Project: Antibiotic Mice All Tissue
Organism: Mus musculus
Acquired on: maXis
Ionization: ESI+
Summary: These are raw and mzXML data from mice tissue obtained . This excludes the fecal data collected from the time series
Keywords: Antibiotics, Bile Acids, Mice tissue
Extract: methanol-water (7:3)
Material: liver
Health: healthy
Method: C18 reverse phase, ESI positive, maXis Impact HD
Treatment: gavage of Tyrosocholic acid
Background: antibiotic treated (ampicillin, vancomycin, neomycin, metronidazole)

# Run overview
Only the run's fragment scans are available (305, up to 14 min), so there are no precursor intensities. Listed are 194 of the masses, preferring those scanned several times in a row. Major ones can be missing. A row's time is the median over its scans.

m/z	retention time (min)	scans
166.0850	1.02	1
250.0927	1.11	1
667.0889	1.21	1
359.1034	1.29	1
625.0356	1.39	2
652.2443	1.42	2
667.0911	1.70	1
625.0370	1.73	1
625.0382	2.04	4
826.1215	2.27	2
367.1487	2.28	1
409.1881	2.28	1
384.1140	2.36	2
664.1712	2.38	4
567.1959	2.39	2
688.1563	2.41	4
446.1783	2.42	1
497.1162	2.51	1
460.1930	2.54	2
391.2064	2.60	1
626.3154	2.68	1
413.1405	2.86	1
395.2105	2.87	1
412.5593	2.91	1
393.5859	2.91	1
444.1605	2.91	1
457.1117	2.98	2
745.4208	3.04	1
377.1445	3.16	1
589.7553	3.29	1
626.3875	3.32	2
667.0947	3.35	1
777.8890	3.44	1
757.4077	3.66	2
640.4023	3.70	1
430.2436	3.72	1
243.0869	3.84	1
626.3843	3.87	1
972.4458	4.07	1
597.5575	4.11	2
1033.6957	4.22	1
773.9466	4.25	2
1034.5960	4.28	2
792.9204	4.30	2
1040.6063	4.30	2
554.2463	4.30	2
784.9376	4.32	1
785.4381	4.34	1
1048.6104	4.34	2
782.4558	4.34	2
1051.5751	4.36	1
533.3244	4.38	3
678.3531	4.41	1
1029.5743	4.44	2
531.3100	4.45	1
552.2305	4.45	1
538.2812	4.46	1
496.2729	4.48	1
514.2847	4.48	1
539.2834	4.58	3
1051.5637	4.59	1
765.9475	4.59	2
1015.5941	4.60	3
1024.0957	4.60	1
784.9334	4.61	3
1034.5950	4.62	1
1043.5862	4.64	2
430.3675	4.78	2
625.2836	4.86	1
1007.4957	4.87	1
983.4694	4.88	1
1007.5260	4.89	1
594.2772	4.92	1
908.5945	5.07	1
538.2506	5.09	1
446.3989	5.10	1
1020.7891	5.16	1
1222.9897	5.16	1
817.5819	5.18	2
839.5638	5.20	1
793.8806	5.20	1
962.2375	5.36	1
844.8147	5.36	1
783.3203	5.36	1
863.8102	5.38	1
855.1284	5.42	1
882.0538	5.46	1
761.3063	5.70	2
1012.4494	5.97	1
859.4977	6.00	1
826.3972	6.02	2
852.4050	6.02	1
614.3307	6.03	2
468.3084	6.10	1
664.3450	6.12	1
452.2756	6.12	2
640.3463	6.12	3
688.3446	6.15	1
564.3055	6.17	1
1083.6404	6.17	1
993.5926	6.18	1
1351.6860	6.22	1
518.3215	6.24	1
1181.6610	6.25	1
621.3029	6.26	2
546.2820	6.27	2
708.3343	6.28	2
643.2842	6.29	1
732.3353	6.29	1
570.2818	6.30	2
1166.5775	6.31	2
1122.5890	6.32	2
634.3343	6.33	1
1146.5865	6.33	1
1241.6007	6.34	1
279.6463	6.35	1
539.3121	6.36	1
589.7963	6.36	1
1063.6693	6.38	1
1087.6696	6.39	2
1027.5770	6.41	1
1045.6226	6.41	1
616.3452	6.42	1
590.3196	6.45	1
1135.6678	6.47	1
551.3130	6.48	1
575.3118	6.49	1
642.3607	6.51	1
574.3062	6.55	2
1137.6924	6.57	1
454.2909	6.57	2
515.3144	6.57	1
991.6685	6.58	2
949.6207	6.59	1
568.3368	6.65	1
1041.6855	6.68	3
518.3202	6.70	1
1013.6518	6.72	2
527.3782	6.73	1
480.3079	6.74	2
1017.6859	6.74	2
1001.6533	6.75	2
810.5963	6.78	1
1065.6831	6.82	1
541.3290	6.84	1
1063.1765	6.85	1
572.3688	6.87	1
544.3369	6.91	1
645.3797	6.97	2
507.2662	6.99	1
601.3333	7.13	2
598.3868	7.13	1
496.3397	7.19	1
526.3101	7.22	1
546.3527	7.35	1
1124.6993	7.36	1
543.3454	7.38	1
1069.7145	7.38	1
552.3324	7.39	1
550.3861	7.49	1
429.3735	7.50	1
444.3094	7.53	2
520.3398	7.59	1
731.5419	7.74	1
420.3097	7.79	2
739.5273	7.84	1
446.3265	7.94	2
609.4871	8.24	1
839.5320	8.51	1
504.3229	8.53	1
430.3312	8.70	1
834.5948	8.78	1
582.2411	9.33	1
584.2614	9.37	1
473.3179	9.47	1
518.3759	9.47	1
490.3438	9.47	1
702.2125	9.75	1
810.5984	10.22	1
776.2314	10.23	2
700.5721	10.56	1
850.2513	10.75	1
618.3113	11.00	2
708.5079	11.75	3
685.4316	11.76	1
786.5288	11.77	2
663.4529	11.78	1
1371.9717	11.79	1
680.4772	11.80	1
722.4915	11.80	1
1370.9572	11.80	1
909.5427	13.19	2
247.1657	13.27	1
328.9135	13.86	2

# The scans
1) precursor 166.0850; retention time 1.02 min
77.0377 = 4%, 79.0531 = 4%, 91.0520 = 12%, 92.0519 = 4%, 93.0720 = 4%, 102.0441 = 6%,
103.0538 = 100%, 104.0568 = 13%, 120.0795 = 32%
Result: Neutral formula C9H11NO2 ([M+H]+); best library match Phenylalanine, SMILES NC(Cc1ccccc1)C(=O)O. Regioisomers cannot be ruled out by MS2.

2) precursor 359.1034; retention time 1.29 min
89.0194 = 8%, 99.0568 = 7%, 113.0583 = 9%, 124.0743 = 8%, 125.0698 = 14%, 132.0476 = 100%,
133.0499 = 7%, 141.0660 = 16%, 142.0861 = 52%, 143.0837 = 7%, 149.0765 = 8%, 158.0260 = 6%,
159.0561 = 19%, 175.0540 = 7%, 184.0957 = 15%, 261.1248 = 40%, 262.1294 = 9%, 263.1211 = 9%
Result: Losses from the precursor: H3PO4 to 261.1248. Fragment formulas: 261.1248 C11H21N2O3S+, 142.0861 C7H12NO2+, 132.0476 C5H10NOS+. Likely Phosphopantetheine, CC(C)(COP(=O)(O)O)C(O)C(=O)NCCC(=O)NCCS (C11H23N2O7PS, [M+H]+). Confidence 0.75. Class: Organic phosphoric acids and derivatives.
Possible structures for C11H23N2O7PS [M+H]+ (probability):
  Phosphopantetheine, CC(C)(COP(=O)(O)O)C(O)C(=O)NCCC(=O)NCCS: 0.75
  something else: 0.25

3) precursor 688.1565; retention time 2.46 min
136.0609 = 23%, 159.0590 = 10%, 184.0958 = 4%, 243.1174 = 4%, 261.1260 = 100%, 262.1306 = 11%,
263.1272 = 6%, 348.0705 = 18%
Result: 3'-Dephosphocoenzyme A, CC(C)(COP(=O)(O)OP(=O)(O)OCC1OC(n2cnc3c(N)ncnc32)C(O)C1O)C(O)C(=O)NCCC(=O)NCCS; C21H35N7O13P2S, [M+H]+. No standard was run. Confidence 0.97.
Possible structures for C21H35N7O13P2S [M+H]+ (probability):
  3'-Dephosphocoenzyme A, CC(C)(COP(=O)(O)OP(=O)(O)OCC1OC(n2cnc3c(N)ncnc32)C(O)C1O)C(O)C(=O)NCCC(=O)NCCS: 0.97
  something else: 0.03

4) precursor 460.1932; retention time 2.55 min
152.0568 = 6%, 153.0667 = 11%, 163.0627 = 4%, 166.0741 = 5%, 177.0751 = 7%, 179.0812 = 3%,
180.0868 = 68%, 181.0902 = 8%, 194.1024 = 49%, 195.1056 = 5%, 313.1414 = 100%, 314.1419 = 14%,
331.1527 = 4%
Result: 5-methyltetrahydrofolic acid, CN1c2c(nc(N)[nH]c2=O)NCC1CNc1ccc(C(=O)NC(CCC(=O)O)C(=O)O)cc1; C20H25N7O6, [M+H]+. No standard was run. Confidence 0.95.
Possible structures for C20H25N7O6 [M+H]+ (probability):
  5-methyltetrahydrofolic acid, CN1c2c(nc(N)[nH]c2=O)NCC1CNc1ccc(C(=O)NC(CCC(=O)O)C(=O)O)cc1: 0.95
  something else: 0.05

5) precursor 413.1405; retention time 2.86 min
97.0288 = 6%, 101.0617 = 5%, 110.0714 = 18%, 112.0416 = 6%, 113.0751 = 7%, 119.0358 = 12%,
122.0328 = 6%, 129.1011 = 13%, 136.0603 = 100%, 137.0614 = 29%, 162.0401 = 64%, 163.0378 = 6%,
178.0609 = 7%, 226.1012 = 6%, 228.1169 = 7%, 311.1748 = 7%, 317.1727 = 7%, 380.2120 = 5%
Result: Fragments: 178.0609 C8H8N3O2+, 162.0401 C6H4N5O+, 129.1011 C6H13N2O+, 110.0714 C5H8N3+. [M+H]+ of C15H20N6O8; best candidate, uncertain: N6-Threonylcarbamoyladenosine, CC(O)C(NC(=O)Nc1ncnc2c1ncn2C1OC(CO)C(O)C1O)C(=O)O. Confidence 0.52. Class: Purine nucleosides.
Possible structures for C15H20N6O8 [M+H]+ (probability):
  N6-Threonylcarbamoyladenosine, CC(O)C(NC(=O)Nc1ncnc2c1ncn2C1OC(CO)C(O)C1O)C(=O)O: 0.52
  something else: 0.48

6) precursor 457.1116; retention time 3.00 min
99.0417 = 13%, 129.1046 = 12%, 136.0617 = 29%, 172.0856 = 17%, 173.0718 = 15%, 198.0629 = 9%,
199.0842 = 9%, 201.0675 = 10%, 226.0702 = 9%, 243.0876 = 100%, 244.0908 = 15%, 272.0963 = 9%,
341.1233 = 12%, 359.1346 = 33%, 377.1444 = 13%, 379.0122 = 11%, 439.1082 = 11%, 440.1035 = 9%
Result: Losses from the precursor: HPO3 to 377.1444, H3PO4 to 359.1346. Likely flavin mononucleotide, Cc1cc2nc3c(O)nc(=O)nc-3n(CC(O)C(O)C(O)COP(=O)(O)O)c2cc1C (C17H21N4O9P, [M+H]+). Confidence 0.80.
Possible structures for C17H21N4O9P [M+H]+ (probability):
  flavin mononucleotide, Cc1cc2nc3c(O)nc(=O)nc-3n(CC(O)C(O)C(O)COP(=O)(O)O)c2cc1C: 0.80
  Cc1cc2nc3c(=O)[nH]c(=O)nc-3n(CC(O)C(O)C(CO)OP(=O)(O)O)c2cc1C: 0.05
  Cc1cc2nc3c(=O)[nH]c(=O)nc-3n(CC(O)C(OP(=O)(O)O)C(O)CO)c2cc1C: 0.04
  Cc1ccc2c(nc3c(=O)[nH]c(=O)nc-3n2CC(O)C(O)C(O)COP(=O)(O)O)c1C: 0.03
  Cc1cc2nc3c(=O)n(P(=O)(O)O)c(=O)nc-3n(CC(O)C(O)C(O)CO)c2cc1C: 0.03
  something else: 0.05

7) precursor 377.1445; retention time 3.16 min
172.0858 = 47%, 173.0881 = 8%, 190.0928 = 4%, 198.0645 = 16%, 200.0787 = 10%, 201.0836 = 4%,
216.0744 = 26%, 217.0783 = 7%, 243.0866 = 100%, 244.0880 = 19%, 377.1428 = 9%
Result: Level 3: C17H20N4O6 | [M+H]+ | Riboflavin or isomer | Cc1cc2nc3c(=O)[nH]c(=O)nc-3n(CC(O)C(O)C(O)CO)c2cc1C

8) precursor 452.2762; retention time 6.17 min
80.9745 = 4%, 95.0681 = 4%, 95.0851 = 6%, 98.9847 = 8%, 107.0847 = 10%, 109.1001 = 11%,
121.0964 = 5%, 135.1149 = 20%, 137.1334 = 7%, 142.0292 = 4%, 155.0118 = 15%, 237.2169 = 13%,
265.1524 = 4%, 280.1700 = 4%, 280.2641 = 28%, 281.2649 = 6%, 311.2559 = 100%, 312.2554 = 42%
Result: lysophosphatidylethanolamine; LPE 16:1; C21H42NO7P; [M+H]+. Double-bond position and branching are not determined.

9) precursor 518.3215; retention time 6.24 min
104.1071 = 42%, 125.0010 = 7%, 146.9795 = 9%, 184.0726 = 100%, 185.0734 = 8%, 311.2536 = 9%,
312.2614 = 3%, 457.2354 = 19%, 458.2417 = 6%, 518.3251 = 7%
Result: Likely the lipid LPC 18:3 (C26H48NO7P, [M+H]+). Confidence 0.74.

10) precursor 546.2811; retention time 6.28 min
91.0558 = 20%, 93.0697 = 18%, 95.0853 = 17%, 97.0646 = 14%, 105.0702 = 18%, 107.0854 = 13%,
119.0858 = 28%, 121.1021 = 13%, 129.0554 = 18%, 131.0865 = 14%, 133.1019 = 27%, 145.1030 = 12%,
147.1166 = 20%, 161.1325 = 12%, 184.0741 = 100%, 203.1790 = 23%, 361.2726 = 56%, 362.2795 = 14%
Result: Assigned ions: 361.2726 C23H37O3+, 203.1790 C15H23+, 119.0858 C9H11+. Likely the lipid LPS 20:4 (C26H44NO9P, [M+H]+). Confidence 0.86.

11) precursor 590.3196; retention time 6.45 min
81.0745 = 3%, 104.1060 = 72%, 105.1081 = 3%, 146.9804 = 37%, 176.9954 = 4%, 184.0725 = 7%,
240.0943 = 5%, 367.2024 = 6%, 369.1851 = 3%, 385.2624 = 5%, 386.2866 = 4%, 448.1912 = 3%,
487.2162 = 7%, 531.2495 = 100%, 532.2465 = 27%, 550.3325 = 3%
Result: A weak lead: LPC 22:6, C30H50NO7P, [M+Na]+. Confidence 0.61.

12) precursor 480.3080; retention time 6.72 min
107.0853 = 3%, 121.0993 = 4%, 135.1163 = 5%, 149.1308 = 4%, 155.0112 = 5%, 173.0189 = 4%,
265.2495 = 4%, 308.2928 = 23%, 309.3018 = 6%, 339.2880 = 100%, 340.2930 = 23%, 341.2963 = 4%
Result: Fragments are those of a lysophosphatidylethanolamine. Mass fits LPE 18:1, C23H46NO7P, as [M+H]+. Double-bond position and branching are not determined.

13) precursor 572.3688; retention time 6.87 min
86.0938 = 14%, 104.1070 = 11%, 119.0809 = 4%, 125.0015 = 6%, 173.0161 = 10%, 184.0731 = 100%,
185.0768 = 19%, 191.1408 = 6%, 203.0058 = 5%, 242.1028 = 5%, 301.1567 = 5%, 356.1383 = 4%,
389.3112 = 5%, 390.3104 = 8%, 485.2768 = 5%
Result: Peaks explained: 390.3104 C21H45NO3P+, 184.0731 C5H15NO4P+, 104.1070 C5H14NO+. lysophosphatidylcholine; LPC 22:4; C30H54NO7P; [M+H]+.

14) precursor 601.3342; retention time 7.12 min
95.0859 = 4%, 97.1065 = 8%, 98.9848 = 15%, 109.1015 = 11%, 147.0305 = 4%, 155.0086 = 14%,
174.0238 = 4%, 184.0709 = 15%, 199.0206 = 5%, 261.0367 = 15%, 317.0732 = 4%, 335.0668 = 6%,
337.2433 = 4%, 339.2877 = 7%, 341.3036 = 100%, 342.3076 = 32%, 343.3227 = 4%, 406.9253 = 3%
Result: Likely the lipid LPI 18:0 (C27H53O12P, [M+H]+). This scan alone may not settle the call. Confidence 0.72.

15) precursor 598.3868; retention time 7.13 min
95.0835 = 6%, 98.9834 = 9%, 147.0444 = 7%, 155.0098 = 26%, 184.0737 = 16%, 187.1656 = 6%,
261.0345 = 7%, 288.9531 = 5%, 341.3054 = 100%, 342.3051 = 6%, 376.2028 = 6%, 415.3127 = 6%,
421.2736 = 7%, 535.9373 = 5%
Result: A weak lead: LPC 24:5, C32H56NO7P, [M+H]+. This scan alone may not settle the call. Confidence 0.58.

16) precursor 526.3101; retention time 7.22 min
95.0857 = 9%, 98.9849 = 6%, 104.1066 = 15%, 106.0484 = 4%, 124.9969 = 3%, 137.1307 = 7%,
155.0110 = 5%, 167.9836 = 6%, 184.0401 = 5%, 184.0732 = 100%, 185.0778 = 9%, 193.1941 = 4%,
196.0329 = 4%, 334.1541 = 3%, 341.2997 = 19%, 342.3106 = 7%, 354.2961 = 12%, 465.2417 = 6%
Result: A weak lead: PC 16:0;O, C24H48NO9P, [M+H]+. This scan alone may not settle the call. Confidence 0.88.

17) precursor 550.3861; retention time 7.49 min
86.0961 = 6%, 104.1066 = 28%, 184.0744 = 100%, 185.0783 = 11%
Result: Lipid LPC 20:1 (C28H56NO7P, [M+H]+); chains and positions are not fixed. Confidence 0.98.

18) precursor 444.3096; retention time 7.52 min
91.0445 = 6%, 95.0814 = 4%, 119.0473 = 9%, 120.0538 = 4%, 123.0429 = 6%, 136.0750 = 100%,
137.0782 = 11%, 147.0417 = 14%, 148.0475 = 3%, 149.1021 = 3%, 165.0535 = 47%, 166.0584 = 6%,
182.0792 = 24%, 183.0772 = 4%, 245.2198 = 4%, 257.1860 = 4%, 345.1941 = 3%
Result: Peaks explained: 165.0535 C9H9O3+, 136.0750 C8H10NO+. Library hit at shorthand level: FA 18:2 amide of tyrosine | C27H41NO4 | [M+H]+.

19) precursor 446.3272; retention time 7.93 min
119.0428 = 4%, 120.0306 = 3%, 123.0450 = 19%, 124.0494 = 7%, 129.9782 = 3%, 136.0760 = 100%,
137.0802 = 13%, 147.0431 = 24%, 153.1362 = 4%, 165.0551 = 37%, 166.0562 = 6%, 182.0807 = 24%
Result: Characteristic ions: 136.0760 tyrosine immonium. C27H43NO4, seen as [M+H]+: FA 18:1 amide of tyrosine.

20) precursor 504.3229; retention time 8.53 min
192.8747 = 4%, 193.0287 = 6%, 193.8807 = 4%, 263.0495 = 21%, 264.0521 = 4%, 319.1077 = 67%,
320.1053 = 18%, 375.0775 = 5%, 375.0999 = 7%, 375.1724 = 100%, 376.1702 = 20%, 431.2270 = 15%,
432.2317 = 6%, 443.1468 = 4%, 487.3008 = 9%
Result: Assigned ions: 375.1724 C21H28O4P+, 320.1053 C16H19NO4P+, 319.1077 C17H20O4P+. [M+NH4]+ of C29H43O4P; best candidate, uncertain: CC(C)(C)c1cc2c(c(C(C)(C)C)c1)OP(=O)(O)Oc1c(cc(C(C)(C)C)cc1C(C)(C)C)C2. Confidence 0.60.
Possible structures for C29H43O4P [M+NH4]+ (probability):
  CC(C)(C)c1cc2c(c(C(C)(C)C)c1)OP(=O)(O)Oc1c(cc(C(C)(C)C)cc1C(C)(C)C)C2: 0.60
  something else: 0.40

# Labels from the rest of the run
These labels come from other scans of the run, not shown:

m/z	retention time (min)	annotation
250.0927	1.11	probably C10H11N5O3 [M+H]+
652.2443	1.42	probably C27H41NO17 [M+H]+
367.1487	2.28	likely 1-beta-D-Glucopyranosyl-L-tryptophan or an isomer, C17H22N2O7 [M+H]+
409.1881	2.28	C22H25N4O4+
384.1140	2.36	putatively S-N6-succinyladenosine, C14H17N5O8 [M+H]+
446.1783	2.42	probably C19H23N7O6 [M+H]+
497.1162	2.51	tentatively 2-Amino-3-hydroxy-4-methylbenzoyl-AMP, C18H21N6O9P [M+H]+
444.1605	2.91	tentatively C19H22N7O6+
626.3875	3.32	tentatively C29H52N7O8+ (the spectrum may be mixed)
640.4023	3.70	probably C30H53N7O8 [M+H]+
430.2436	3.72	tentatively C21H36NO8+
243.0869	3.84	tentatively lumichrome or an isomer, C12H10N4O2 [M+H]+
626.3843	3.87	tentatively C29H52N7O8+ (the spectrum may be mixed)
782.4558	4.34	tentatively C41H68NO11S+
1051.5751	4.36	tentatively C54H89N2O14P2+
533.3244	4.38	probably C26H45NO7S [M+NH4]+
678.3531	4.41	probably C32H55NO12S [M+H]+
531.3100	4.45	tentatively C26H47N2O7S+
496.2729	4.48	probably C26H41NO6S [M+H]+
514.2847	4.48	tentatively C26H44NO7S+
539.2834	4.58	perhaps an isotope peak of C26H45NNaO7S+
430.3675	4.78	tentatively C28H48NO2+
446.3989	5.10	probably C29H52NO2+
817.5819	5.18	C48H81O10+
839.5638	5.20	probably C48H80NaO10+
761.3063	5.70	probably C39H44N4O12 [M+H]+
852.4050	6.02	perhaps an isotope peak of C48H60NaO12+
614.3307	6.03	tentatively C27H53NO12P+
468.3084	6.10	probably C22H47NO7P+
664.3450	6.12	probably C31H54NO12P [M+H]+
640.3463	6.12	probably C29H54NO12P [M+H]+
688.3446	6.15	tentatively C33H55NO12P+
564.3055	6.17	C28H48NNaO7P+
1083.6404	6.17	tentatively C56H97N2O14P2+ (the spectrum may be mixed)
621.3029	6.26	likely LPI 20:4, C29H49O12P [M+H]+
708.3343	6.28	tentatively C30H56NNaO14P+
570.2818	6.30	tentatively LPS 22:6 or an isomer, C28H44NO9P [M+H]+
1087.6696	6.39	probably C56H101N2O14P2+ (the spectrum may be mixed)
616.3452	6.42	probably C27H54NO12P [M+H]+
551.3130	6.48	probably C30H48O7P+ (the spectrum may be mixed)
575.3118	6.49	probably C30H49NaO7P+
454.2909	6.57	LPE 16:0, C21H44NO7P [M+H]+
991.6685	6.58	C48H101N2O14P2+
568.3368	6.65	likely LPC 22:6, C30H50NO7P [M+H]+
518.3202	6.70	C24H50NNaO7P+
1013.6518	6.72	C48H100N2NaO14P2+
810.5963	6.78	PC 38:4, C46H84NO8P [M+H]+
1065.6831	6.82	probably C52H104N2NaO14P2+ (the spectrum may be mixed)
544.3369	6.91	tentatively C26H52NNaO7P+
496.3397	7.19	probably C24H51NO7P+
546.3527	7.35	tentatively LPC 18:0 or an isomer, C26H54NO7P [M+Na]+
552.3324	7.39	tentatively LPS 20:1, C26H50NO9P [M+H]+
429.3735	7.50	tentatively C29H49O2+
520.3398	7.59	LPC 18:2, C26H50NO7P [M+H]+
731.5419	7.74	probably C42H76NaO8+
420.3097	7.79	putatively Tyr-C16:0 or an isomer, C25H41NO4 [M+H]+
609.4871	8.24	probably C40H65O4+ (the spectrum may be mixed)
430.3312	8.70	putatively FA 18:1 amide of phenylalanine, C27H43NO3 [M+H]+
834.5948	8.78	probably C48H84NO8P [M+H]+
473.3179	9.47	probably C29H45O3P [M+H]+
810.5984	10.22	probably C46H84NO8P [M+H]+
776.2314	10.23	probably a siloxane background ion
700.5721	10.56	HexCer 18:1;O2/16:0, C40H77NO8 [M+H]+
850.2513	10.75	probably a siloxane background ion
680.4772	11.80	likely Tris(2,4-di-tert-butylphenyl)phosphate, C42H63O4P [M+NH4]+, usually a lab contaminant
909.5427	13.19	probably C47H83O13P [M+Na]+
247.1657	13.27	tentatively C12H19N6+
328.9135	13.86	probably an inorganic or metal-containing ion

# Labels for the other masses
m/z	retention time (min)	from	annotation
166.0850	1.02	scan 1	putatively Phenylalanine, C9H11NO2 [M+H]+
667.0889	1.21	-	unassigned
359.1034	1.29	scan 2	likely Phosphopantetheine, C11H23N2O7PS [M+H]+
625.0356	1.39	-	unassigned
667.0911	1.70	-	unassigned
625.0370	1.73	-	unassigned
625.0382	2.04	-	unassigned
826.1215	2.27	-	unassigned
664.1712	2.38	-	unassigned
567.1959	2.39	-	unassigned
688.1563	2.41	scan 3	3'-Dephosphocoenzyme A, C21H35N7O13P2S [M+H]+
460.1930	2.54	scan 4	5-methyltetrahydrofolic acid, C20H25N7O6 [M+H]+
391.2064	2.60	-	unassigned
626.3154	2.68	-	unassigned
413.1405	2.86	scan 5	tentatively N6-Threonylcarbamoyladenosine, C15H20N6O8 [M+H]+
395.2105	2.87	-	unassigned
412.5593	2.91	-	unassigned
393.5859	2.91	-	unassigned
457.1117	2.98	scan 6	likely flavin mononucleotide, C17H21N4O9P [M+H]+
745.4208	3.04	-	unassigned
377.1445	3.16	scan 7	tentatively Riboflavin or an isomer, C17H20N4O6 [M+H]+
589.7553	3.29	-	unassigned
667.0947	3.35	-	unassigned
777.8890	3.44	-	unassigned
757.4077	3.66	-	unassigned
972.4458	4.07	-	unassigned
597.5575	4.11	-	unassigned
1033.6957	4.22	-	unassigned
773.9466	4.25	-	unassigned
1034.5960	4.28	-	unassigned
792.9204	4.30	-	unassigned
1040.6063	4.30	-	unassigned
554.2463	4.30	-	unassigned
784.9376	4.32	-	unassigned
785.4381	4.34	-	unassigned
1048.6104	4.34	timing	probably [2M+NH4]+ of the molecule that gives 533.3244 (C26H45NO7S)
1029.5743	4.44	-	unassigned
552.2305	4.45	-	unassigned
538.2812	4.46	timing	probably [M+Na]+ of the molecule that gives 533.3244 (C26H45NO7S)
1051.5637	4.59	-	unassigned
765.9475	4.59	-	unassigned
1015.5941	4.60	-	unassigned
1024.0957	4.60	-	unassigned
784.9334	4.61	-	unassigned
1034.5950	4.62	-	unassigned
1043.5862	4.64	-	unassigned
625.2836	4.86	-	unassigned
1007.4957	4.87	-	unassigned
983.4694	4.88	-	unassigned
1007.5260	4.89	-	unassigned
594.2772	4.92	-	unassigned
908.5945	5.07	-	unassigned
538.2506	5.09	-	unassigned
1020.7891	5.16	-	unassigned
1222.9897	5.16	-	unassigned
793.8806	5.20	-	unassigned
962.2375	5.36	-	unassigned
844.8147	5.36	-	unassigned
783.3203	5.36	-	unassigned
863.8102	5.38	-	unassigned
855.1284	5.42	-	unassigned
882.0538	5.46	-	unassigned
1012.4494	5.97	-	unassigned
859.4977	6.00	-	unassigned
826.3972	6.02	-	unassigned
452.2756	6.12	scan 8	LPE 16:1, C21H42NO7P [M+H]+
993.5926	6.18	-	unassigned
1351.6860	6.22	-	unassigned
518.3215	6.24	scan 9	likely LPC 18:3, C26H48NO7P [M+H]+
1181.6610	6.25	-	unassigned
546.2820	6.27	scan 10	likely LPS 20:4, C26H44NO9P [M+H]+
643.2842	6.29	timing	probably [M+Na]+ of the molecule that gives 621.3029 (likely LPI 20:4)
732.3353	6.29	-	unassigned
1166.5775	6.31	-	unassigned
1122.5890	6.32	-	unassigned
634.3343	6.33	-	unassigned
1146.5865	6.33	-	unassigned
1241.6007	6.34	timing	probably [2M+H]+ of the molecule that gives 621.3029 (likely LPI 20:4)
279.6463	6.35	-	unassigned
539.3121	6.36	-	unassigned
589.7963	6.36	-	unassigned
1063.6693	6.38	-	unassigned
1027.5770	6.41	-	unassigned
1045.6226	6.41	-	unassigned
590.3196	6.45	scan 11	tentatively LPC 22:6, C30H50NO7P [M+Na]+
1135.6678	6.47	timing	probably [2M+H]+ of the molecule that gives 590.3196 (tentatively LPC 22:6)
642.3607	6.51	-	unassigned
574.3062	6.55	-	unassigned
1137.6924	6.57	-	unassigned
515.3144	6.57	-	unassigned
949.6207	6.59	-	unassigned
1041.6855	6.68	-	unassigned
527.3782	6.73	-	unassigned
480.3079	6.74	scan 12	LPE 18:1, C23H46NO7P [M+H]+
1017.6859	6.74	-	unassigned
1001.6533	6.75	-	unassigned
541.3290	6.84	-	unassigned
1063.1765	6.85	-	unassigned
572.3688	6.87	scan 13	LPC 22:4, C30H54NO7P [M+H]+
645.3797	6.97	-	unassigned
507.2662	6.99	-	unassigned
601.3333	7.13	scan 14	likely LPI 18:0, C27H53O12P [M+H]+
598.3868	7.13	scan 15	tentatively LPC 24:5, C32H56NO7P [M+H]+
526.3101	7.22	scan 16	tentatively PC 16:0;O, C24H48NO9P [M+H]+
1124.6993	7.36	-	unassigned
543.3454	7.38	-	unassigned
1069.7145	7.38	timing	probably [2M+Na]+ of the molecule that gives 546.3527 (tentatively LPC 18:0 or an isomer)
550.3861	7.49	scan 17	LPC 20:1, C28H56NO7P [M+H]+
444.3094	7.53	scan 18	putatively FA 18:2 amide of tyrosine, C27H41NO4 [M+H]+
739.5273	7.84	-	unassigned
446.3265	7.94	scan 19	putatively FA 18:1 amide of tyrosine, C27H43NO4 [M+H]+
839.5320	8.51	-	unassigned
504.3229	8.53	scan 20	tentatively CC(C)(C)c1cc2c(c(C(C)(C)C)c1)OP(=O)(O)Oc1c(cc(C(C)(C)C)cc1C(C)(C)C)C2, C29H43O4P [M+NH4]+, usually a lab contaminant
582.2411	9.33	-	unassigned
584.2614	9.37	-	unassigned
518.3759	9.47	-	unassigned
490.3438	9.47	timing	probably [M+NH4]+ of the molecule that gives 473.3179 (C29H45O3P)
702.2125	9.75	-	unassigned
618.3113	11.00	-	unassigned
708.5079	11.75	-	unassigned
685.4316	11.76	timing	probably [M+Na]+ of the molecule that gives 680.4772 (likely Tris(2,4-di-tert-butylphenyl)phosphate), usually a lab contaminant
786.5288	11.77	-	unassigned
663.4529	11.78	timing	probably [M+H]+ of the molecule that gives 680.4772 (likely Tris(2,4-di-tert-butylphenyl)phosphate), usually a lab contaminant
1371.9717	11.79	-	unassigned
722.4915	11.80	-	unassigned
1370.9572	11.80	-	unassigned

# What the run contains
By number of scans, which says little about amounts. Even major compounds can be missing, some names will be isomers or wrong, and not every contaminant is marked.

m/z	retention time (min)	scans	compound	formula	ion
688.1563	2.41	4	3'-Dephosphocoenzyme A	C21H35N7O13P2S	[M+H]+
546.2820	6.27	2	likely LPS 20:4	C26H44NO9P	[M+H]+
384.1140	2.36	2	putatively S-N6-succinyladenosine	C14H17N5O8	[M+H]+
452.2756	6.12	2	LPE 16:1	C21H42NO7P	[M+H]+
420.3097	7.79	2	putatively Tyr-C16:0 or an isomer	C25H41NO4	[M+H]+
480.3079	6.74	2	LPE 18:1	C23H46NO7P	[M+H]+
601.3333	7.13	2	likely LPI 18:0	C27H53O12P	[M+H]+
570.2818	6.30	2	tentatively LPS 22:6 or an isomer	C28H44NO9P	[M+H]+
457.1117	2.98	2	likely flavin mononucleotide	C17H21N4O9P	[M+H]+
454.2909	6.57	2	LPE 16:0	C21H44NO7P	[M+H]+
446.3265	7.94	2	putatively FA 18:1 amide of tyrosine	C27H43NO4	[M+H]+
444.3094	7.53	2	putatively FA 18:2 amide of tyrosine	C27H41NO4	[M+H]+
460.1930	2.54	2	5-methyltetrahydrofolic acid	C20H25N7O6	[M+H]+
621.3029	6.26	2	likely LPI 20:4	C29H49O12P	[M+H]+
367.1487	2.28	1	likely 1-beta-D-Glucopyranosyl-L-tryptophan or an isomer	C17H22N2O7	[M+H]+
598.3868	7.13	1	tentatively LPC 24:5	C32H56NO7P	[M+H]+
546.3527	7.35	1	tentatively LPC 18:0 or an isomer	C26H54NO7P	[M+Na]+
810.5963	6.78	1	PC 38:4	C46H84NO8P	[M+H]+
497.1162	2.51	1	tentatively 2-Amino-3-hydroxy-4-methylbenzoyl-AMP	C18H21N6O9P	[M+H]+
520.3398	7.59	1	LPC 18:2	C26H50NO7P	[M+H]+
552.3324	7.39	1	tentatively LPS 20:1	C26H50NO9P	[M+H]+
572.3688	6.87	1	LPC 22:4	C30H54NO7P	[M+H]+
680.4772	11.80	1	likely Tris(2,4-di-tert-butylphenyl)phosphate, usually a lab contaminant	C42H63O4P	[M+NH4]+
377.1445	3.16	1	tentatively Riboflavin or an isomer	C17H20N4O6	[M+H]+
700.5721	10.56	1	HexCer 18:1;O2/16:0	C40H77NO8	[M+H]+
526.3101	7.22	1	tentatively PC 16:0;O	C24H48NO9P	[M+H]+
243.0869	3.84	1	tentatively lumichrome or an isomer	C12H10N4O2	[M+H]+
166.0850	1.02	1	putatively Phenylalanine	C9H11NO2	[M+H]+
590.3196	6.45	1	tentatively LPC 22:6	C30H50NO7P	[M+Na]+
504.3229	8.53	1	tentatively CC(C)(C)c1cc2c(c(C(C)(C)C)c1)OP(=O)(O)Oc1c(cc(C(C)(C)C)cc1C(C)(C)C)C2, usually a lab contaminant	C29H43O4P	[M+NH4]+
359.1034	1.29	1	likely Phosphopantetheine	C11H23N2O7PS	[M+H]+
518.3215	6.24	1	likely LPC 18:3	C26H48NO7P	[M+H]+
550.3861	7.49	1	LPC 20:1	C28H56NO7P	[M+H]+
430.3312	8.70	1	putatively FA 18:1 amide of phenylalanine	C27H43NO3	[M+H]+
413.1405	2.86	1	tentatively N6-Threonylcarbamoyladenosine	C15H20N6O8	[M+H]+